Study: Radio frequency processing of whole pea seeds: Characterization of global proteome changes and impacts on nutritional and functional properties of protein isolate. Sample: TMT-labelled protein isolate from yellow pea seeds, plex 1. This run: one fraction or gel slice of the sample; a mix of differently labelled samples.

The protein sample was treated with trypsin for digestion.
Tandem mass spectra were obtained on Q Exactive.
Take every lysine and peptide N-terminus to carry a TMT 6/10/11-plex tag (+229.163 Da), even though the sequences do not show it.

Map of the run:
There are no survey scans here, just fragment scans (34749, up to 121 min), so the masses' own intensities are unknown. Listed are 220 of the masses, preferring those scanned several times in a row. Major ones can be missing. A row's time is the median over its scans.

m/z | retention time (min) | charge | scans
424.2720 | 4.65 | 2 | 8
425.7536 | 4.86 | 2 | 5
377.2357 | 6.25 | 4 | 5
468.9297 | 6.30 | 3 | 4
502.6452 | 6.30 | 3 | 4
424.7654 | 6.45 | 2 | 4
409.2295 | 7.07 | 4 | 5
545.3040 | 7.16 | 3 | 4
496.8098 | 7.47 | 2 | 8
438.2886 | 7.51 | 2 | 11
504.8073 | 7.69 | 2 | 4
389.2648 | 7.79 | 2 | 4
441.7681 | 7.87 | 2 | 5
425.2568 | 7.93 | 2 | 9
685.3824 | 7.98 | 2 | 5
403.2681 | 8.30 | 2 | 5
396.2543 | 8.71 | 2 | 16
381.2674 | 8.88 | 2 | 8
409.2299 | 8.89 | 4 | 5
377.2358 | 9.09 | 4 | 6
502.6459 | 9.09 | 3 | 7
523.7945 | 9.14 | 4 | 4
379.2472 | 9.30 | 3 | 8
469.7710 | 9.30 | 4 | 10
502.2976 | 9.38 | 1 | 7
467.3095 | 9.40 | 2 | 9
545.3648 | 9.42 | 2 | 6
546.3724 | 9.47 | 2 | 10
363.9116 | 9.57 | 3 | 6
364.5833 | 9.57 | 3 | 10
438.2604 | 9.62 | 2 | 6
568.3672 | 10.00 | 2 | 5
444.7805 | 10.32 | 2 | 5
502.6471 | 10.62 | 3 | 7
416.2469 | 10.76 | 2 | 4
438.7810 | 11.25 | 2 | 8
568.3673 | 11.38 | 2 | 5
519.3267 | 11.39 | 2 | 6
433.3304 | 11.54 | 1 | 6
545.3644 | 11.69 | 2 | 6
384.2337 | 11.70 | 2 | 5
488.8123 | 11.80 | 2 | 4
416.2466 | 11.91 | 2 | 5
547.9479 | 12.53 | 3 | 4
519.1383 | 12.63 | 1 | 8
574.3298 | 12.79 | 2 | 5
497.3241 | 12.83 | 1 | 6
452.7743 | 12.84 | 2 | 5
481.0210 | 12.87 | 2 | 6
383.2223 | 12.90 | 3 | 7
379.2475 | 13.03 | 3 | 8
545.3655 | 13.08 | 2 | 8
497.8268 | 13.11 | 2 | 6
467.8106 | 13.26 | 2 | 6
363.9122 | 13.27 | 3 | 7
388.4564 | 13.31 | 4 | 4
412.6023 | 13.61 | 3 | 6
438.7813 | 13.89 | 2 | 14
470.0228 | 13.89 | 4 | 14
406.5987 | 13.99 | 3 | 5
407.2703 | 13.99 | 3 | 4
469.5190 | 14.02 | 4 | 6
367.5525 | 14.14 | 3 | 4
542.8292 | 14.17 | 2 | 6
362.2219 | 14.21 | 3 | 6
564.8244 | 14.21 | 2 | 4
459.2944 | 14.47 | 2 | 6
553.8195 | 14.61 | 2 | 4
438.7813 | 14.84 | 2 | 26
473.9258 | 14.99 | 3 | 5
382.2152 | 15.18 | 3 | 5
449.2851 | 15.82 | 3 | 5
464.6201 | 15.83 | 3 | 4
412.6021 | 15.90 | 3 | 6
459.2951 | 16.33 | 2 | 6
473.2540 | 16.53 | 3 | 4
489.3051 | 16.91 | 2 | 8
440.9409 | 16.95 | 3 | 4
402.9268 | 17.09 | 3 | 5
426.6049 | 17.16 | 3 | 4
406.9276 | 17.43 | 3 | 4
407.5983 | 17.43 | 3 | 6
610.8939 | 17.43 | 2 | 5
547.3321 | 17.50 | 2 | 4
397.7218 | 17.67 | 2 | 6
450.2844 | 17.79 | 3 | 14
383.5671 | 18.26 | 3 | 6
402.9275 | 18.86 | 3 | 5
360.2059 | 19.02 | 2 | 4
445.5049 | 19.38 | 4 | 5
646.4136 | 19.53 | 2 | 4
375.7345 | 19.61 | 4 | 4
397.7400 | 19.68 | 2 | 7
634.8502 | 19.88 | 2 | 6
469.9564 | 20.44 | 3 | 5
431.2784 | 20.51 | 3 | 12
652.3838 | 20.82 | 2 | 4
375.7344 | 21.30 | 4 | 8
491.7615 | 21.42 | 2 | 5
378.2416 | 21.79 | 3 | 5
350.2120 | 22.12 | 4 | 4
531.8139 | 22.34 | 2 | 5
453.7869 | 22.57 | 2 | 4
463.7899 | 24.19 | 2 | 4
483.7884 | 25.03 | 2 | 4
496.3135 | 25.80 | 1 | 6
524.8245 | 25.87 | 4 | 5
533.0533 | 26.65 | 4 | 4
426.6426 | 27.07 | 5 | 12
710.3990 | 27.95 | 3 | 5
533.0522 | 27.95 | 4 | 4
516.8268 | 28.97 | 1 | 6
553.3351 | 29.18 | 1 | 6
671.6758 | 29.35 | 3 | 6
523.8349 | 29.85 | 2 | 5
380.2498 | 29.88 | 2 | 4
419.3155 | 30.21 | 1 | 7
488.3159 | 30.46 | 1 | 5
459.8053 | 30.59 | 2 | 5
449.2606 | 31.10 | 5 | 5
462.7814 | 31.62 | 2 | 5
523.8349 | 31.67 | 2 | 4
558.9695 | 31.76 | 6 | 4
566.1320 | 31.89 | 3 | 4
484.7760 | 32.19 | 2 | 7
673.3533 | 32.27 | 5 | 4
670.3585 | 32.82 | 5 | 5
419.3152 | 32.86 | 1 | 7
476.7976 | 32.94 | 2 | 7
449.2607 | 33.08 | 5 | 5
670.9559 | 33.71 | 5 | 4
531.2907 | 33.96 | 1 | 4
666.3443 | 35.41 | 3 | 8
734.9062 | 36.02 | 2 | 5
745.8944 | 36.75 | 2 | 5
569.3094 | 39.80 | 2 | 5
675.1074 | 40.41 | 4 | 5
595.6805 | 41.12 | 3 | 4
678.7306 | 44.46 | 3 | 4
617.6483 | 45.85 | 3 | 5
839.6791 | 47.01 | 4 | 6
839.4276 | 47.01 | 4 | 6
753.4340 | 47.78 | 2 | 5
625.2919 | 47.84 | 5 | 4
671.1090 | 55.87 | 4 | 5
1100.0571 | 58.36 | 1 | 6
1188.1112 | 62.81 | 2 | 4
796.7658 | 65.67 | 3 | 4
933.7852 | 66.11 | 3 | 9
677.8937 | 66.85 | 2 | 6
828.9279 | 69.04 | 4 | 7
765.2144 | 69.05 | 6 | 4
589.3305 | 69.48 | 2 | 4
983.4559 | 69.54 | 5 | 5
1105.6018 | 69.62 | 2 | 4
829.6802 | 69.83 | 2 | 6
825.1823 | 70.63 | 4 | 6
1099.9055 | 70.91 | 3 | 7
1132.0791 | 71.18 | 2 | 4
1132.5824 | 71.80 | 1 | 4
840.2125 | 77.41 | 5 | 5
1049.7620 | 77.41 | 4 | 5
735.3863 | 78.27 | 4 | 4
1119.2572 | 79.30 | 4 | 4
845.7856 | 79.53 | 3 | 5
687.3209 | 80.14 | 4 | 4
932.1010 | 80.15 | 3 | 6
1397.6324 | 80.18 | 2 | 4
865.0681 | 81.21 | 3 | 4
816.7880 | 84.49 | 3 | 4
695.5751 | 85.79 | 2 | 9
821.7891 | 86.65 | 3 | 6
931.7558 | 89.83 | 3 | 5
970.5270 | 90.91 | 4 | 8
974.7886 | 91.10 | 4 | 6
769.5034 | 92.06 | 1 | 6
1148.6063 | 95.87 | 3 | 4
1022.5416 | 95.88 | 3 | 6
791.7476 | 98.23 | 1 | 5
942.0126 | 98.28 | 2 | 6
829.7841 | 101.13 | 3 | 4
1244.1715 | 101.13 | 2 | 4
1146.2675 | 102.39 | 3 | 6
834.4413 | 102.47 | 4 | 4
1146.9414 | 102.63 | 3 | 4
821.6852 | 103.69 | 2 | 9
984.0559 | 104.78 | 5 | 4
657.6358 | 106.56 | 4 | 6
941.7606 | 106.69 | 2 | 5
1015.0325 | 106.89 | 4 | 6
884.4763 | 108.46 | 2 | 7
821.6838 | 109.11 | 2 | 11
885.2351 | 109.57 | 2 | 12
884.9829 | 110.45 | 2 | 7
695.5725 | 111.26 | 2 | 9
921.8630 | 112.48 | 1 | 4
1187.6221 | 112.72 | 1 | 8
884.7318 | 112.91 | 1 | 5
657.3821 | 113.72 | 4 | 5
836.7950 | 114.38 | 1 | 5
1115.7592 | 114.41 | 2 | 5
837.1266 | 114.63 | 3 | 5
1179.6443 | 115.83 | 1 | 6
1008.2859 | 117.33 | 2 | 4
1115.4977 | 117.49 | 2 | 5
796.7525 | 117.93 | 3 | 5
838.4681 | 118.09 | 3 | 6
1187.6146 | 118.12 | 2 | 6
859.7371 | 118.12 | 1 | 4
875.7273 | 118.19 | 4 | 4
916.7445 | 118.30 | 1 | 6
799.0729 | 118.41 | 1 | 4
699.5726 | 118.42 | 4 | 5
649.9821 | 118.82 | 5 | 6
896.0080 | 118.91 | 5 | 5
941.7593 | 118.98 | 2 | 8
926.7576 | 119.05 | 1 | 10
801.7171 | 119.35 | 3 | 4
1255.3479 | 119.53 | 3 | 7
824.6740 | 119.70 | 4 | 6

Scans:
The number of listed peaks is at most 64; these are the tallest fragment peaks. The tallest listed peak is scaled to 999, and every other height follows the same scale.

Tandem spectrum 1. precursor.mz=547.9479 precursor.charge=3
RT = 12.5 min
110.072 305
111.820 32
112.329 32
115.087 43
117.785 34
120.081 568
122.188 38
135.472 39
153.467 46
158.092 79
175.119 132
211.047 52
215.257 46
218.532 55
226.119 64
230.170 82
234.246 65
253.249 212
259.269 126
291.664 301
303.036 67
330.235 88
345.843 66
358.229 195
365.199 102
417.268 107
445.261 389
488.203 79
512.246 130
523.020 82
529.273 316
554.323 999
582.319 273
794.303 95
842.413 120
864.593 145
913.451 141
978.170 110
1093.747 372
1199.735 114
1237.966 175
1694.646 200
Interpretation: QSHFADAQPQQR
P(correct): 0.99
Protein: Vicilin (P13918)
Annotation: 554.323 (a3), 120.081 (F immonium), 445.261 (b2), 110.072 (H immonium), 291.664 (b3(2+)), 582.319 (b3), 358.229 (b1), 913.451 (y8), 175.119 (y1), 842.413 (y7), 417.268 (a2), 365.199 (b4(2+)), 330.235 (a1), 230.170 (intact tag), 158.092 (y1-NH3), 226.119 (int(QP))

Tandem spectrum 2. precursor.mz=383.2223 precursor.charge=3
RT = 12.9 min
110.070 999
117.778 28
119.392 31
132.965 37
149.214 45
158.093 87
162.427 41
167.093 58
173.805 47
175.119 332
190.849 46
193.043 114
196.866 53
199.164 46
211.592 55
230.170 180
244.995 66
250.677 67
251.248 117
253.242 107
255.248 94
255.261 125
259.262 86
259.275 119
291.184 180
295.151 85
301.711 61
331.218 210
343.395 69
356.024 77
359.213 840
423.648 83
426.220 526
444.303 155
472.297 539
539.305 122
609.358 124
Interpretation: EIHIGGHR
P(correct): 0.95
Protein: Uncharacterized protein (KIW84_064889, A0A9D4WDY2)
Annotation: 110.070 (H immonium), 359.213 (b1), 472.297 (b2), 426.220 (y4), 175.119 (y1), 331.218 (a1), 230.170 (intact tag), 444.303 (a2), 609.358 (b3), 539.305 (y5), 158.093 (y1-NH3), 295.151 (y2-NH3)

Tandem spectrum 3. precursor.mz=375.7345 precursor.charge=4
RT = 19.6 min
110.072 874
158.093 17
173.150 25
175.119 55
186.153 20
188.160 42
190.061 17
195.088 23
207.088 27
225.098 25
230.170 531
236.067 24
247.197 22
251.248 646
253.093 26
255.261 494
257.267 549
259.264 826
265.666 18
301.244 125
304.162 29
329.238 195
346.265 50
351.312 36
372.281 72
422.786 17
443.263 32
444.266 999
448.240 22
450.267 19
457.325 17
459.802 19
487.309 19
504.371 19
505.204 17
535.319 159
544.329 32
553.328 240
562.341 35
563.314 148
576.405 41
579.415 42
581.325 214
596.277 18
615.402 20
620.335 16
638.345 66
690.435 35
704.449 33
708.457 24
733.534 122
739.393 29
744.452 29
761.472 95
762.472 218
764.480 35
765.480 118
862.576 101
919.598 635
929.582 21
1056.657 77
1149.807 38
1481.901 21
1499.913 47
Interpretation: VDHGEKK
P(correct): 0.99
Protein: Dehydrin DHN2 (DHN2, P28640) (or a close relative)
Annotation: 444.266 (b2), 110.072 (H immonium), 919.598 (y4), 230.170 (intact tag), 553.328 (a3), 581.325 (b3), 329.238 (b1), 563.314 (b3-H2O), 301.244 (a1), 733.534 (y2), 862.576 (y3), 1056.657 (y5), 638.345 (b4), 1499.913 (precursor), 544.329 (int(GEK)), 253.093 (int(DH)), 225.098 (int(DH-CO)), 195.088 (int(HG)), 487.309 (int(EK)), 422.786 (y3-H2O(2+)), 620.335 (b4-H2O)

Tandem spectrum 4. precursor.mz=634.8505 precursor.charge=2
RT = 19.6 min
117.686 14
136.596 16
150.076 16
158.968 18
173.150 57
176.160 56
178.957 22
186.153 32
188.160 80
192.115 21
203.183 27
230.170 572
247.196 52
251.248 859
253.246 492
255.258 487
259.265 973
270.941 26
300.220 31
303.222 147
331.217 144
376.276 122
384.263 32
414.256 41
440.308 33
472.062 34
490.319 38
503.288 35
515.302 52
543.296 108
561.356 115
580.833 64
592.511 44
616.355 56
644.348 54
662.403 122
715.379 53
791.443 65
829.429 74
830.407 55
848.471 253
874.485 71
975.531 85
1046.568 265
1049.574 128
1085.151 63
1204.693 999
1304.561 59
Interpretation: TM(ox)ETANK
P(correct): 0.90
Protein: Uncharacterized protein (KIW84_040763, A0A9D5AKI1)
Annotation: 230.170 (intact tag), 303.222 (a1), 331.217 (b1), 376.276 (y1), 662.403 (y4), 561.356 (y3), 543.296 (b3-CH4SO), 829.429 (b6-CH4SO), 874.485 (y6-CH4SO), 791.443 (y5), 644.348 (b4-CH4SO), 715.379 (b5-CH4SO), 414.256 (b2-CH4SO), 490.319 (y2)

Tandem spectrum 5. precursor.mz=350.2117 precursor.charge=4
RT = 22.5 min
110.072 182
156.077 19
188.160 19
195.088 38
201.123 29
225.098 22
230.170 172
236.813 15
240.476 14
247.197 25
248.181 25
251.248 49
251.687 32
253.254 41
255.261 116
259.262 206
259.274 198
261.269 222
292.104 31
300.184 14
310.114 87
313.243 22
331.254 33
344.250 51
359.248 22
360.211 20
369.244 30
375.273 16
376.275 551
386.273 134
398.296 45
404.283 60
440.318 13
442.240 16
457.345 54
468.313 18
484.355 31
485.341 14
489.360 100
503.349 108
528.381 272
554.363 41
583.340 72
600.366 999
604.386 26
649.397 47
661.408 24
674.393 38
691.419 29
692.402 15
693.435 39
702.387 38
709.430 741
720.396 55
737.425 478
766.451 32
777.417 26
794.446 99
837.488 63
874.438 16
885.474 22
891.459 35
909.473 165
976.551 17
Interpretation: RVN(deam)HGDLK
P(correct): 0.99
Protein: Dehydrin (KIW84_011009, A0A9D4YMF5)
Annotation: 600.366 (b3), 709.430 (a4), 376.275 (y1), 737.425 (b4), 110.072 (H immonium), 230.170 (intact tag), 909.473 (b6), 386.273 (b1), 489.360 (y2), 794.446 (b5), 310.114 (int(N(deam)HG)), 583.340 (b3-NH3), 720.396 (b4-NH3), 457.345 (a2), 195.088 (int(HG)), 891.459 (b6-H2O), 766.451 (a5), 604.386 (y3), 777.417 (b5-NH3), 661.408 (y4), 359.248 (y1-NH3), 360.211 (b4-H2O(2+)), 468.313 (b2-NH3), 485.341 (b2)

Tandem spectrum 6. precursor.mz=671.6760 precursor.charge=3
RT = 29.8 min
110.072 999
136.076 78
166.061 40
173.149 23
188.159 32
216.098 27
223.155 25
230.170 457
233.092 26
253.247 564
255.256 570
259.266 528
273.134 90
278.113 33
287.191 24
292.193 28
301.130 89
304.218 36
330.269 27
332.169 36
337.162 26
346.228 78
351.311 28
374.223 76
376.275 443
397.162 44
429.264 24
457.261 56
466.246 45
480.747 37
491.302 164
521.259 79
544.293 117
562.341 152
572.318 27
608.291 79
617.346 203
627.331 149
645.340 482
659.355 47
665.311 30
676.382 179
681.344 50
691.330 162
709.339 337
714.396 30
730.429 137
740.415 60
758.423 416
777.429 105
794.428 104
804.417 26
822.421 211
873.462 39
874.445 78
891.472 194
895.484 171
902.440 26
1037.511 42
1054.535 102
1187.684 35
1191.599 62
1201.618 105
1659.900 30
Interpretation: GSM(ox)STIHYNTNAN(deam)K
P(correct): 0.99
Protein: p54 protein (p54, O49927)
Annotation: 110.072 (H immonium), 645.340 (b5-CH4SO), 230.170 (intact tag), 376.275 (y1), 758.423 (b6-CH4SO), 709.339 (b5), 822.421 (b6), 891.472 (y6), 676.382 (y4), 895.484 (b7-CH4SO), 491.302 (y2), 691.330 (b5-H2O), 562.341 (y3), 544.293 (b4-CH4SO), 777.429 (y5), 794.428 (a6), 1054.535 (y7), 273.134 (int(HY-CO)), 301.130 (int(HY)), 521.259 (b3), 608.291 (b4), 874.445 (y6-NH3), 346.228 (a2), 136.076 (Y immonium), 374.223 (b2), 1191.599 (y8), 457.261 (b3-CH4SO), 681.344 (a5), 659.355 (y4-NH3), 1037.511 (y7-NH3), 873.462 (y6-H2O), 278.113 (int(YN)), 216.098 (int(NT)), 804.417 (b6-H2O), 287.191 (b1)

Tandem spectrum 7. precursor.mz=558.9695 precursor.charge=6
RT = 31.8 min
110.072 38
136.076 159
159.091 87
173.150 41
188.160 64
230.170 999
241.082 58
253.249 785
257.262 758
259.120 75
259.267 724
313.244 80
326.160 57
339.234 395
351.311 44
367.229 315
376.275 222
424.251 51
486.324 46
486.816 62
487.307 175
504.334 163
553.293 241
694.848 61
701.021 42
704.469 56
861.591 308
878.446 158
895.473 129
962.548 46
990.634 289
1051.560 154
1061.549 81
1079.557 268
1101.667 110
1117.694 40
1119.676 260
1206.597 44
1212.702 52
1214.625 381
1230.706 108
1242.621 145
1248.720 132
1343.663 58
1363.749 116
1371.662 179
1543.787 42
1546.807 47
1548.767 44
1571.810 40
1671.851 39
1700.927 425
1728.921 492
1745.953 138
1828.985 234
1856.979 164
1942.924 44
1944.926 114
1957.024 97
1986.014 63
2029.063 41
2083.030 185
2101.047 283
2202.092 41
Interpretation: HGEWRPSYEKQEDEEEKQK
P(correct): 0.99
Protein: Convicilin (cvc, Q9M3X6)
Annotation: 230.170 (intact tag), 1728.921 (b10), 1700.927 (a10), 339.234 (a1), 1214.625 (a8), 367.229 (b1), 861.591 (y3), 990.634 (y4), 2101.047 (b13), 1079.557 (b7), 1119.676 (y5), 553.293 (b3), 1828.985 (a11), 376.275 (y1), 2083.030 (b13-H2O), 1371.662 (b9), 487.307 (y2-NH3), 1856.979 (b11), 504.334 (y2), 136.076 (Y immonium), 878.446 (b5-NH3), 1051.560 (a7), 1242.621 (b8), 1248.720 (y6), 895.473 (b5), 1363.749 (y7), 1101.667 (y5-H2O), 1230.706 (y6-H2O), 159.091 (W immonium), 1061.549 (b7-H2O), 1986.014 (b12), 486.816 (y4-H2O(2+)), 1343.663 (a9), 424.251 (b2), 486.324 (y2-H2O), 701.021 (b13(3+)), 110.072 (H immonium)

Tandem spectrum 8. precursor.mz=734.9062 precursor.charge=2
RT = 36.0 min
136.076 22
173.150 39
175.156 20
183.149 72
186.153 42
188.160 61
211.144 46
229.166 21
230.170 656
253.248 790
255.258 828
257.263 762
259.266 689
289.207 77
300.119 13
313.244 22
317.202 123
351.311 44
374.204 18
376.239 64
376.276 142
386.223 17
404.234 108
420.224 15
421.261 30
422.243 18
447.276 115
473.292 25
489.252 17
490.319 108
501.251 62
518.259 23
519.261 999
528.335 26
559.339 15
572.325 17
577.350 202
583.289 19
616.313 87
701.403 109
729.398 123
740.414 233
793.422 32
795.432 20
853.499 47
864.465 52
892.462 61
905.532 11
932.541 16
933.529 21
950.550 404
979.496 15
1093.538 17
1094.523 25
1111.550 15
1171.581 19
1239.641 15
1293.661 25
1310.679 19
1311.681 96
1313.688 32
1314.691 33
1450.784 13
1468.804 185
Interpretation: SSDPIYSNK
P(correct): 0.99
Protein: Cupin type-1 domain-containing protein (KIW84_050650, A0A9D5AEW2)
Annotation: 519.261 (b3), 230.170 (intact tag), 950.550 (y6), 740.414 (y4), 577.350 (y3), 1468.804 (precursor), 376.276 (y1), 317.202 (b1), 729.398 (b5), 701.403 (a5), 404.234 (b2), 490.319 (y2), 616.313 (b4), 289.207 (a1), 376.239 (a2), 501.251 (b3-H2O), 892.462 (b6), 864.465 (a6), 853.499 (y5), 473.292 (y2-NH3), 136.076 (Y immonium), 933.529 (y6-NH3), 374.204 (int(PIY)), 386.223 (b2-H2O), 1093.538 (b8), 932.541 (y6-H2O), 559.339 (y3-H2O), 979.496 (b7), 300.119 (int(SDP))

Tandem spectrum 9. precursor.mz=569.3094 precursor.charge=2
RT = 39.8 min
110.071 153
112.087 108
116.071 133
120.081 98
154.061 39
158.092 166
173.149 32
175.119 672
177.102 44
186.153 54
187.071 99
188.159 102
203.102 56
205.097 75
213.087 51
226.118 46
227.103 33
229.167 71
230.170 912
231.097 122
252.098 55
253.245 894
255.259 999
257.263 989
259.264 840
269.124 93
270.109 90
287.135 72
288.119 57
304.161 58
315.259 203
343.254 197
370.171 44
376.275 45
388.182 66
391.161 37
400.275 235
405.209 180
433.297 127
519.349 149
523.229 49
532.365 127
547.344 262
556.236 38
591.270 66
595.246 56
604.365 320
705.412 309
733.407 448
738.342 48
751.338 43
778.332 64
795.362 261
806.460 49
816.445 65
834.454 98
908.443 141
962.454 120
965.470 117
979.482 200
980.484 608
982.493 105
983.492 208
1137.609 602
Interpretation: LGFGETER
P(correct): 0.99
Protein: Low-temperature-induced 65 kDa protein (KIW84_012911, A0A9D5BIT4)
Annotation: 230.170 (intact tag), 175.119 (y1), 1137.609 (precursor), 733.407 (b5), 604.365 (b4), 705.412 (a5), 547.344 (b3), 795.362 (y7), 400.275 (b2), 315.259 (a1), 343.254 (b1), 405.209 (y3), 158.092 (y1-NH3), 519.349 (a3), 112.087 (R-NH3 immonium), 120.081 (F immonium), 834.454 (b6), 270.109 (int(GET-H2O)), 287.135 (y2-NH3), 591.270 (y5), 388.182 (y3-NH3), 816.445 (b6-H2O), 778.332 (y7-NH3), 304.161 (y2), 288.119 (int(GET)), 806.460 (a6), 738.342 (y6), 391.161 (int(GFGE))

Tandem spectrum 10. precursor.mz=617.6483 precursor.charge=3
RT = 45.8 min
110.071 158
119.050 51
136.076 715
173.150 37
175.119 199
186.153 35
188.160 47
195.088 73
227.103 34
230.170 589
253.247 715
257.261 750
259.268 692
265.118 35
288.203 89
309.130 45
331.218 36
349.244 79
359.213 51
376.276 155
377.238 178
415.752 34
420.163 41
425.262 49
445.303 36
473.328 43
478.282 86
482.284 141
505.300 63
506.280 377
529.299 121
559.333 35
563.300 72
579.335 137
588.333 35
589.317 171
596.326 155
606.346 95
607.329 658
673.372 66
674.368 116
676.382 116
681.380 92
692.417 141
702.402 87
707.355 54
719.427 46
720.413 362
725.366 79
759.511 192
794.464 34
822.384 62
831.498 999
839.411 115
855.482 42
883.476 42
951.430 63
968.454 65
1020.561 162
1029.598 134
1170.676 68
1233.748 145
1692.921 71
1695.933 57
Interpretation: FQ(deam)TLYENENGHIR
P(correct): 0.99
Protein: a variant or close relative of Vicilin 47k (vc-2, D3VNE0)
Annotation: 136.076 (Y immonium), 607.329 (b3), 230.170 (intact tag), 506.280 (b2), 720.413 (b4), 175.119 (y1), 377.238 (b1), 589.317 (b3-H2O), 110.071 (H immonium), 596.326 (y5), 482.284 (y4), 692.417 (a4), 579.335 (a3), 839.411 (y7), 288.203 (y2), 702.402 (b4-H2O), 478.282 (a2), 725.366 (y6), 349.244 (a1), 968.454 (y8), 951.430 (y8-NH3), 822.384 (y7-NH3), 707.355 (y6-H2O), 425.262 (y3), 309.130 (int(NGH)), 883.476 (b5), 855.482 (a5)

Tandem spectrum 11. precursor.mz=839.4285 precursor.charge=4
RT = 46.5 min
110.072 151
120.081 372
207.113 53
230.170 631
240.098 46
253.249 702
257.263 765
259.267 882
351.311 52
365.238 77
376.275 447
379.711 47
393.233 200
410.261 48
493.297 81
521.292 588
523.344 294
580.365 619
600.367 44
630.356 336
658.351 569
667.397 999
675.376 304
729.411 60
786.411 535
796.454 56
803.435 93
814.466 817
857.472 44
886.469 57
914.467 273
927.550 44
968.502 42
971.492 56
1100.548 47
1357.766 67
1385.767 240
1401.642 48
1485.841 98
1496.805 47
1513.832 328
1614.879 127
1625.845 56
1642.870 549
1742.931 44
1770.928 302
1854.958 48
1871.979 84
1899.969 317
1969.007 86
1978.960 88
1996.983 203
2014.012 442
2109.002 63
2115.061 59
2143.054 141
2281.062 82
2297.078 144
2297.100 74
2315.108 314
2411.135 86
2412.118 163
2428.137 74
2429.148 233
Interpretation: YQHQQGGKQEQENEGNNIFSGFK
P(correct): 0.90
Protein: Legumin A (LEGA, P02857) (or a close relative)
Annotation: 667.397 (y4), 814.466 (y5), 230.170 (intact tag), 580.365 (y3), 521.292 (b2), 658.351 (b3), 1642.870 (b10), 786.411 (b4), 376.275 (y1), 2014.012 (b13), 120.081 (F immonium), 630.356 (a3), 1513.832 (b9), 1899.969 (b12), 1770.928 (b11), 523.344 (y2), 914.467 (b5), 1385.767 (b8), 1996.983 (b13-NH3), 393.233 (b1), 2412.118 (b17-NH3 13C), 110.072 (H immonium), 2143.054 (b14), 1614.879 (a10), 1485.841 (a9), 2411.135 (b17-NH3), 1871.979 (a12), 493.297 (a2), 365.238 (a1), 2297.100 (b16-NH3), 1357.766 (a8), 2115.061 (a14), 886.469 (a5), 1625.845 (b10-NH3), 796.454 (y5-H2O), 971.492 (b6), 1100.548 (b15(2+)), 1496.805 (b9-NH3), 600.367 (int(QGGK)), 927.550 (y6), 1742.931 (a11)

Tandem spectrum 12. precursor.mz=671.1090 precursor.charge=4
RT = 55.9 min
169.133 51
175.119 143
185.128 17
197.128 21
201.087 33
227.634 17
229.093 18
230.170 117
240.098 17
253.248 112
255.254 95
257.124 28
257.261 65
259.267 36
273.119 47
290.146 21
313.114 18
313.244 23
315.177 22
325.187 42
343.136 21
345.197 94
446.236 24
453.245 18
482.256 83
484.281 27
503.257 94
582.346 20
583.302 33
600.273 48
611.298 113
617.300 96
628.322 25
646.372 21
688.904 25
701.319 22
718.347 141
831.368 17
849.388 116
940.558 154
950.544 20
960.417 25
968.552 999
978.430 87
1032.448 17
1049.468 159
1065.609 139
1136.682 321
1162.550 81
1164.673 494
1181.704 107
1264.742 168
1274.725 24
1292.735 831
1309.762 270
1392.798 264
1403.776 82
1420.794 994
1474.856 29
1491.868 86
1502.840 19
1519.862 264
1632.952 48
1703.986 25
Interpretation: DHEKPVQQVIAEMTNGGVDR
P(correct): 0.99
Protein: a variant or close relative of Alcohol dehydrogenase 1 (P12886)
Annotation: 968.552 (b4), 1420.794 (b8), 1292.735 (b7), 1164.673 (b6), 1136.682 (a6), 1392.798 (a8), 1519.862 (b9), 1264.742 (a7), 1049.468 (y10), 940.558 (a4), 175.119 (y1), 718.347 (y7), 1065.609 (b5), 230.170 (intact tag), 849.388 (y8), 611.298 (b3), 617.300 (y6), 345.197 (b1), 503.257 (y5), 978.430 (y9), 1491.868 (a9), 482.256 (b2), 1403.776 (b8-NH3), 1162.550 (y11), 169.133 (int(PV-CO)), 600.273 (y6-NH3), 1632.952 (b10), 273.119 (y2-NH3), 325.187 (int(PVQ)), 583.302 (a3), 201.087 (int(AE)), 257.124 (int(QQ)), 1703.986 (b11), 960.417 (y9-H2O), 446.236 (y4), 1274.725 (b7-H2O), 701.319 (y7-NH3), 197.128 (int(PV)), 290.146 (y2), 950.544 (b4-H2O), 1502.840 (b9-NH3), 453.245 (int(PVQQ)), 229.093 (int(NGG)), 185.128 (int(IA)), 1032.448 (y10-NH3)

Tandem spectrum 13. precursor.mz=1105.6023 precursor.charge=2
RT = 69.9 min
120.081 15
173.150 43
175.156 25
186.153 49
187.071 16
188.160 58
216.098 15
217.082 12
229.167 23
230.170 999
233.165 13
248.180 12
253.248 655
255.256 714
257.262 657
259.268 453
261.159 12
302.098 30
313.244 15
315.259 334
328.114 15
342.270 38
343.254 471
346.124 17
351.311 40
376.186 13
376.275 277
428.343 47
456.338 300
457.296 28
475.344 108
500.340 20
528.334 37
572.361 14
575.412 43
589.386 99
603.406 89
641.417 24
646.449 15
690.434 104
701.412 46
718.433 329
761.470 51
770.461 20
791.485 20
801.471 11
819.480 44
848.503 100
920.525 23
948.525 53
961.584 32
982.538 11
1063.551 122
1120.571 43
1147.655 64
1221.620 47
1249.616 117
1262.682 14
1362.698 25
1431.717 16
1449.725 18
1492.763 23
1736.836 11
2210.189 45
Interpretation: ILFDTEDGEISATNVK
P(correct): 0.99
Protein: Cupin type-1 domain-containing protein (KIW84_024656, A0A9D5BCZ9)
Annotation: 230.170 (intact tag), 343.254 (b1), 315.259 (a1), 718.433 (b4), 456.338 (b2), 376.275 (y1), 1063.551 (b7), 1249.616 (b9), 475.344 (y2), 690.434 (y4), 848.503 (y6), 589.386 (y3), 603.406 (b3), 1147.655 (y9), 948.525 (b6), 761.470 (y5), 428.343 (a2), 1221.620 (a9), 2210.189 (precursor), 819.480 (b5), 575.412 (a3), 1120.571 (b8), 961.584 (y7), 302.098 (int(EDG)), 1362.698 (b10), 1492.763 (y12), 920.525 (a6), 791.485 (a5), 1449.725 (b11), 346.124 (int(DTE)), 187.071 (int(GE)), 1431.717 (b11-H2O), 216.098 (int(TN)), 120.081 (F immonium), 328.114 (int(DTE-H2O)), 1262.682 (y10), 572.361 (y3-NH3), 376.186 (int(LFD)), 233.165 (int(LF-CO)), 217.082 (int(DT)), 261.159 (int(LF)), 801.471 (b5-H2O)

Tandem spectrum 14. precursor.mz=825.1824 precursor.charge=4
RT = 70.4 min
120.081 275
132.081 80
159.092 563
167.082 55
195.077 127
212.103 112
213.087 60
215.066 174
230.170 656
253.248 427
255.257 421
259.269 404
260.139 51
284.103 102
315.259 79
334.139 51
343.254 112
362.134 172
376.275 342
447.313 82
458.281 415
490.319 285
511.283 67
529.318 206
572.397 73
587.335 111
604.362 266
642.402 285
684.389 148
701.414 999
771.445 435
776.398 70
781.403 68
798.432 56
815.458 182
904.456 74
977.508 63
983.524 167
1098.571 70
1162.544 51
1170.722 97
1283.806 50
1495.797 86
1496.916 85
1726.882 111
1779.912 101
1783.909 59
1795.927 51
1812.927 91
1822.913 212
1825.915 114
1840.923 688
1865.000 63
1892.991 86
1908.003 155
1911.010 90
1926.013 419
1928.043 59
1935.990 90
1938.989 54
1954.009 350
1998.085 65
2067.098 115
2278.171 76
Interpretation: LNALEP(ox)DNRIESEGGLIETWNPNNK
P(correct): 0.60
Close rivals: something else (confidence 0.40)
Protein: Legumin A2 (LEGA2, P15838), if the peptide is right
Annotation: 701.414 (y4), 1840.923 (b15), 230.170 (intact tag), 159.092 (W immonium), 1926.013 (a16), 1954.009 (b16), 376.275 (y1), 490.319 (y2), 604.362 (y3), 1822.913 (b15-H2O), 815.458 (y5), 684.389 (y4-NH3), 2067.098 (b17), 343.254 (b1), 212.103 (int(NP)), 587.335 (y3-NH3), 1726.882 (b13), 1812.927 (a15), 1935.990 (b16-H2O), 315.259 (a1), 1098.571 (b18(2+)), 977.508 (b16(2+)), 1783.909 (b14), 798.432 (y5-NH3)

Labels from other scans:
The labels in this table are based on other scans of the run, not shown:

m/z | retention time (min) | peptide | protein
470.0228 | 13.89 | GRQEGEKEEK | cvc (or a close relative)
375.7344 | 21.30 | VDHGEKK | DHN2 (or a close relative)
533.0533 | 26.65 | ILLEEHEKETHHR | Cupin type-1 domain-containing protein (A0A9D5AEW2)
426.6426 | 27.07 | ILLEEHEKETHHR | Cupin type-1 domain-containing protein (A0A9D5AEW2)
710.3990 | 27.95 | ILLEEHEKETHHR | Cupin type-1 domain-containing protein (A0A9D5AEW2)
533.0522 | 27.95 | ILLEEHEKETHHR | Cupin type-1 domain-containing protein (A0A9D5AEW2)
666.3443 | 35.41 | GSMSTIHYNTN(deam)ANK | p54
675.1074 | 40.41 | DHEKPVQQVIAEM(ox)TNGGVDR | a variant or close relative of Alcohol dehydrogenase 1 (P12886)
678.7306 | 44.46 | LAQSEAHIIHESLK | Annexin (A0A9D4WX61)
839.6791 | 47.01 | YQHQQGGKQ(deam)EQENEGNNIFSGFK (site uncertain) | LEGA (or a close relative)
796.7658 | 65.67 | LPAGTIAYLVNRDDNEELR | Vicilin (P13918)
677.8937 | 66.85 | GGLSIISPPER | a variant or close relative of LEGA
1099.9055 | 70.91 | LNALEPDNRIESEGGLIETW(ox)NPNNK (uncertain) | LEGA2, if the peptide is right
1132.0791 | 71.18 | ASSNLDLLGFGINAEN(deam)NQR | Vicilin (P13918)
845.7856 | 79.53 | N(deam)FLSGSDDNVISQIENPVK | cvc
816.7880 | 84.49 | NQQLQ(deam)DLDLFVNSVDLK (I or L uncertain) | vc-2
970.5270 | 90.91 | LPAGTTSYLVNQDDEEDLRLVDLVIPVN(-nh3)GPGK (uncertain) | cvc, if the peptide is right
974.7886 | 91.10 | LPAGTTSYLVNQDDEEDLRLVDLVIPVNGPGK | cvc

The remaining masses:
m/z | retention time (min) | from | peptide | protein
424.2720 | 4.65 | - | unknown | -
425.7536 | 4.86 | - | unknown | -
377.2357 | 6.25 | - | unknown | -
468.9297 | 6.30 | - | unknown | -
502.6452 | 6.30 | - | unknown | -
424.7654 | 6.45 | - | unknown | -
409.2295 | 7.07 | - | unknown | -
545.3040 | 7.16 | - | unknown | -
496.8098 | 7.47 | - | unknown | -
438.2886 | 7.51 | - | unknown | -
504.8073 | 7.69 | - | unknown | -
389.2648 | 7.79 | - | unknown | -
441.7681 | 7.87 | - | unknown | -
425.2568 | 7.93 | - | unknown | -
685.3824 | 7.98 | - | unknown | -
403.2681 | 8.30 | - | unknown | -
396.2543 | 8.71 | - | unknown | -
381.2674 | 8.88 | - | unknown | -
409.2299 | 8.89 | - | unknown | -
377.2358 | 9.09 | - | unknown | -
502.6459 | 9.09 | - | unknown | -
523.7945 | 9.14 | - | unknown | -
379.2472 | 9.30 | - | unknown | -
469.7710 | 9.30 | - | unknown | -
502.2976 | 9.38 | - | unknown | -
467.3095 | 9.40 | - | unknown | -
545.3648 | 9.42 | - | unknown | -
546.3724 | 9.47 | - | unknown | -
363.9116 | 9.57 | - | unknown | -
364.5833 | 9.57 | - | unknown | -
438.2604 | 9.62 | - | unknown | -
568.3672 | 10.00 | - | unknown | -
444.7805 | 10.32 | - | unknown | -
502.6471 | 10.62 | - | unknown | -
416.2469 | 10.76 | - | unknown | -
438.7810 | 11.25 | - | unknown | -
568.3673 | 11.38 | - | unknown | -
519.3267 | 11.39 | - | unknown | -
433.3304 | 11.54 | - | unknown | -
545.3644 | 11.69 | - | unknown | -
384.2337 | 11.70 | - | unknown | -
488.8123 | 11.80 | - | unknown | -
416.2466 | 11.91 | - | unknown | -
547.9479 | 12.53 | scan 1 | QSHFADAQPQQR | Vicilin (P13918)
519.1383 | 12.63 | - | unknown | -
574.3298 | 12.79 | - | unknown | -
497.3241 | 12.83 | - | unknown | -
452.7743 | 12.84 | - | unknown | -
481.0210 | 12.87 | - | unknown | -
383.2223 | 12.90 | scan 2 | EIHIGGHR | Uncharacterized protein (A0A9D4WDY2)
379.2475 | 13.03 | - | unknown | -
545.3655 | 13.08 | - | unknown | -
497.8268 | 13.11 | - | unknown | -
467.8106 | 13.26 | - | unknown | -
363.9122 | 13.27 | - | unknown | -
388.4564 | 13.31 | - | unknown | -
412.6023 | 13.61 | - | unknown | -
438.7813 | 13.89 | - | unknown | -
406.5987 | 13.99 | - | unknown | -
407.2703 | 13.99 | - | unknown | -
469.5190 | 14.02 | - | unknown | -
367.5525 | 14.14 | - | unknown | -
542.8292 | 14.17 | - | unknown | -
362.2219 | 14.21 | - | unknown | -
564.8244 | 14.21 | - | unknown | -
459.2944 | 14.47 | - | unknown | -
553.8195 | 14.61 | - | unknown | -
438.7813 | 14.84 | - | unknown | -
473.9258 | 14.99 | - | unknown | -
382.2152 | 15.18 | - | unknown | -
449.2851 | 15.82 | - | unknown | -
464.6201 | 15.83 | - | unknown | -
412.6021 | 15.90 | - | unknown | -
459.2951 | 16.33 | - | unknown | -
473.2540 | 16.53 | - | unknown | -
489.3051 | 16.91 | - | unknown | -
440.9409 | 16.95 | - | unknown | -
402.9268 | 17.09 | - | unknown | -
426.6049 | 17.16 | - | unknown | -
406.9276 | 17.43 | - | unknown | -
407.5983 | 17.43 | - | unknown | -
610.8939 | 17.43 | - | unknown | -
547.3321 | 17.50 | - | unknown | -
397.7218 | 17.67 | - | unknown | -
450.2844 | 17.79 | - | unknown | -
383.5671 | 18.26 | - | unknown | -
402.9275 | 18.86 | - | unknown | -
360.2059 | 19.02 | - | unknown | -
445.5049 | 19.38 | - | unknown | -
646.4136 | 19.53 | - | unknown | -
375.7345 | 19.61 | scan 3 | VDHGEKK | DHN2 (or a close relative)
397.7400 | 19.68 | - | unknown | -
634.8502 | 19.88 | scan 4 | TM(ox)ETANK | Uncharacterized protein (A0A9D5AKI1)
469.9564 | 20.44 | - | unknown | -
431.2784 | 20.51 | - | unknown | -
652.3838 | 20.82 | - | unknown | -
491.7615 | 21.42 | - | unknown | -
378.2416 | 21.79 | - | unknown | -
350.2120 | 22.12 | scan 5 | RVN(deam)HGDLK | Dehydrin (A0A9D4YMF5)
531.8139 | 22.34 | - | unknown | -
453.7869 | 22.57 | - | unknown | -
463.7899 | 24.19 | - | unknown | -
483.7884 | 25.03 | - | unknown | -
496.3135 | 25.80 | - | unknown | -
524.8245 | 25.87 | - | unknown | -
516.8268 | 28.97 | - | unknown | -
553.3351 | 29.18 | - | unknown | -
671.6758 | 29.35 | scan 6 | GSM(ox)STIHYNTNAN(deam)K | p54
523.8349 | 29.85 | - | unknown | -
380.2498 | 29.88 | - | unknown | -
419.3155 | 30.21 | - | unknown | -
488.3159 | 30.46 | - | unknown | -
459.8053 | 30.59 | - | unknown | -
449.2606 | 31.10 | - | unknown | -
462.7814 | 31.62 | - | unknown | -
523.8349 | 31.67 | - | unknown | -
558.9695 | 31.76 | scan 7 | HGEWRPSYEKQEDEEEKQK | cvc
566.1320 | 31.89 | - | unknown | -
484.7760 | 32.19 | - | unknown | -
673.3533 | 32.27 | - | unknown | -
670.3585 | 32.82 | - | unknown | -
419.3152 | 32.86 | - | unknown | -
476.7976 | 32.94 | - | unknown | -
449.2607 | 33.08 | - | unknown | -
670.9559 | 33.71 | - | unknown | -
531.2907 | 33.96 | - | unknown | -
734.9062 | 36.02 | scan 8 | SSDPIYSNK | Cupin type-1 domain-containing protein (A0A9D5AEW2)
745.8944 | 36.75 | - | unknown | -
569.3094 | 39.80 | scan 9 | LGFGETER | Low-temperature-induced 65 kDa protein (A0A9D5BIT4)
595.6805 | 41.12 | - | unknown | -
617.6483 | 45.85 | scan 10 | FQ(deam)TLYENENGHIR | a variant or close relative of vc-2
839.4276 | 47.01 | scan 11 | YQHQQGGKQEQENEGNNIFSGFK | LEGA (or a close relative)
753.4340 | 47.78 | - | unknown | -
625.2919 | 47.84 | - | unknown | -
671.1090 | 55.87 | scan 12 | DHEKPVQQVIAEMTNGGVDR | a variant or close relative of Alcohol dehydrogenase 1 (P12886)
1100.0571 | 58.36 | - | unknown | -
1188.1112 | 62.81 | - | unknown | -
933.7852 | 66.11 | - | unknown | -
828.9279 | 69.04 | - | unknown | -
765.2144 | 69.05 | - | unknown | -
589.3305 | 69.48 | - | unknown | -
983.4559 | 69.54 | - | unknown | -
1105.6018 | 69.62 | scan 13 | ILFDTEDGEISATNVK | Cupin type-1 domain-containing protein (A0A9D5BCZ9)
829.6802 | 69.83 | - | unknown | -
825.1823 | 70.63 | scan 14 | LNALEP(ox)DNRIESEGGLIETWNPNNK (uncertain) | LEGA2, if the peptide is right
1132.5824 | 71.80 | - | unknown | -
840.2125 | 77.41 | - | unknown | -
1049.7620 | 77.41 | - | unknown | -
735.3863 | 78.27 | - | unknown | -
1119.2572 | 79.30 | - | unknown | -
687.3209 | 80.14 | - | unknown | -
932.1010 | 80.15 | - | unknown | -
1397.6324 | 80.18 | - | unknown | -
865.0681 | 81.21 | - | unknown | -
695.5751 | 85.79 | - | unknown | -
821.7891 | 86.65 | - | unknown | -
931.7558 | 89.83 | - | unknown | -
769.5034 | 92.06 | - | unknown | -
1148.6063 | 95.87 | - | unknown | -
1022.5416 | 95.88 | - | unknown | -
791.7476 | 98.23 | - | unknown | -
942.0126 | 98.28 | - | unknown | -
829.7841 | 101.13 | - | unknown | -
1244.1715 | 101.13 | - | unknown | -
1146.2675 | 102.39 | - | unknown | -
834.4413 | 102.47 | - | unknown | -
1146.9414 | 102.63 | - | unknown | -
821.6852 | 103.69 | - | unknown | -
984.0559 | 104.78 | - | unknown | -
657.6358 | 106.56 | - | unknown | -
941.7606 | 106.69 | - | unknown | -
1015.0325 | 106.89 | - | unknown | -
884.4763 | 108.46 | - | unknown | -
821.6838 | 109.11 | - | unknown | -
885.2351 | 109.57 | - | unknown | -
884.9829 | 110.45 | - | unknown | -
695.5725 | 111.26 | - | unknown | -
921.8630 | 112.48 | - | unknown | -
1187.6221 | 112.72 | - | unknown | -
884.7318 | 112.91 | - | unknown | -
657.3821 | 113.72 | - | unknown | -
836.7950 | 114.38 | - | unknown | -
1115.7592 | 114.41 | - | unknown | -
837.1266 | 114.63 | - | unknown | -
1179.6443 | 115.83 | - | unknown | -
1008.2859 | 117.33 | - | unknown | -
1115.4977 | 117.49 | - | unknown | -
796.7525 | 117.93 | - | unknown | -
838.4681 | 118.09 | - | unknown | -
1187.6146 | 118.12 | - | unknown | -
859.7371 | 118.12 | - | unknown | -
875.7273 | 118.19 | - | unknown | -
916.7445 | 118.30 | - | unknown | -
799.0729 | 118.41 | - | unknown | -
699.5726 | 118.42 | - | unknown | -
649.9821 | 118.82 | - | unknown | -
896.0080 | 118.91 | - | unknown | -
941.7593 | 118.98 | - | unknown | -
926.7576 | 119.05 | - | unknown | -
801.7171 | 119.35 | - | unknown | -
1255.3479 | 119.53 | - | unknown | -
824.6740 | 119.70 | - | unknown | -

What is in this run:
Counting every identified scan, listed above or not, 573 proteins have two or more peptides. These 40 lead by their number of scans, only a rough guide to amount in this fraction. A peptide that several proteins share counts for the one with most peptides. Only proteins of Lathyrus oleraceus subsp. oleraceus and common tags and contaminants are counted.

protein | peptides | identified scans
Vicilin (P13918) | 63 | 263
Vicilin 47k (vc-2, D3VNE0) | 48 | 211
Convicilin (cvc, Q9M3X6) | 57 | 197
Legumin A (LEGA, P02857) | 43 | 157
Legumin J (LEGJ, P05692) | 45 | 154
p54 protein (p54, O49927) | 35 | 104
Cupin type-1 domain-containing protein (KIW84_050650, A0A9D5AEW2) | 35 | 98
Cupin type-1 domain-containing protein (KIW84_024656, A0A9D5BCZ9) | 27 | 96
Albumin-2 (P08688) | 24 | 90
Cupin type-1 domain-containing protein (KIW84_063801, A0A9D4W9W0) | 30 | 78
Cupin type-1 domain-containing protein (KIW84_056028, A0A9D4X1R0) | 21 | 69
Uncharacterized protein (KIW84_040763, A0A9D5AKI1) | 29 | 67
Seed linoleate 9S-lipoxygenase-3 (LOX1.3, P09918) | 22 | 64
Cupin type-1 domain-containing protein (KIW84_032049, A0A9D4XTC5) | 21 | 61
Seed linoleate 9S-lipoxygenase-2 (LOX1.2, P14856) | 24 | 53
Protein disulfide-isomerase (KIW84_052612, A0A9D4WP68) | 25 | 50
Seed biotin-containing protein SBP65 (SBP65, Q41060) | 23 | 46
Oil body-associated protein 2A (KIW84_015179, A0A9D5BQ22) | 10 | 46
Legumin A2 (LEGA2, P15838) | 9 | 44
Heat shock protein hsp70 (hsp70, Q40980) | 17 | 36
Seed biotin-containing protein SBP65 (KIW84_057599, A0A9D4X1H4) | 17 | 36
Uncharacterized protein (KIW84_074098, A0A9D4VSV0) | 29 | 35
Dehydrin (KIW84_011009, A0A9D4YMF5) | 14 | 35
ABA-responsive protein ABR18 (Q06930) | 13 | 35
Low-temperature-induced 65 kDa protein (KIW84_012911, A0A9D5BIT4) | 21 | 34
Cupin type-1 domain-containing protein (KIW84_061704, A0A9D4W4Y0) | 12 | 34
Poly [ADP-ribose] polymerase (KIW84_074439, A0A9D4VTX5) | 17 | 32
Dehydrin DHN2 (DHN2, P28640) | 12 | 32
NADPH-dependent aldehyde reductase 1 (KIW84_030484, A0A9D4XPH4) | 12 | 32
Luminal-binding protein 4 (KIW84_070677, A0A9D4ZUW7) | 18 | 31
Alcohol dehydrogenase 1 (P12886) | 9 | 30
Annexin (KIW84_056064, A0A9D4WX61) | 15 | 29
Histidine kinase/HSP90-like ATPase domain-containing protein (KIW84_054678, A0A9D5AIS4) | 16 | 28
thioredoxin-dependent peroxiredoxin (KIW84_072235, A0A9D4ZWX1) | 12 | 27
NADPH-dependent aldehyde reductase 1 (KIW84_040221, A0A9D4X4R2) | 11 | 27
phosphopyruvate hydratase (KIW84_031434, A0A9D4XT24) | 12 | 25
Glyceraldehyde-3-phosphate dehydrogenase, cytosolic (GAPC1, P34922) | 12 | 24
UTP--glucose-1-phosphate uridylyltransferase (KIW84_021447, A0A9D4Y9Y0) | 12 | 22
Pre-tRNA nuclear export protein (KIW84_010203, A0A9D5BB72) | 11 | 22
SMP domain-containing protein (KIW84_061670, A0A9D4W6B4) | 8 | 22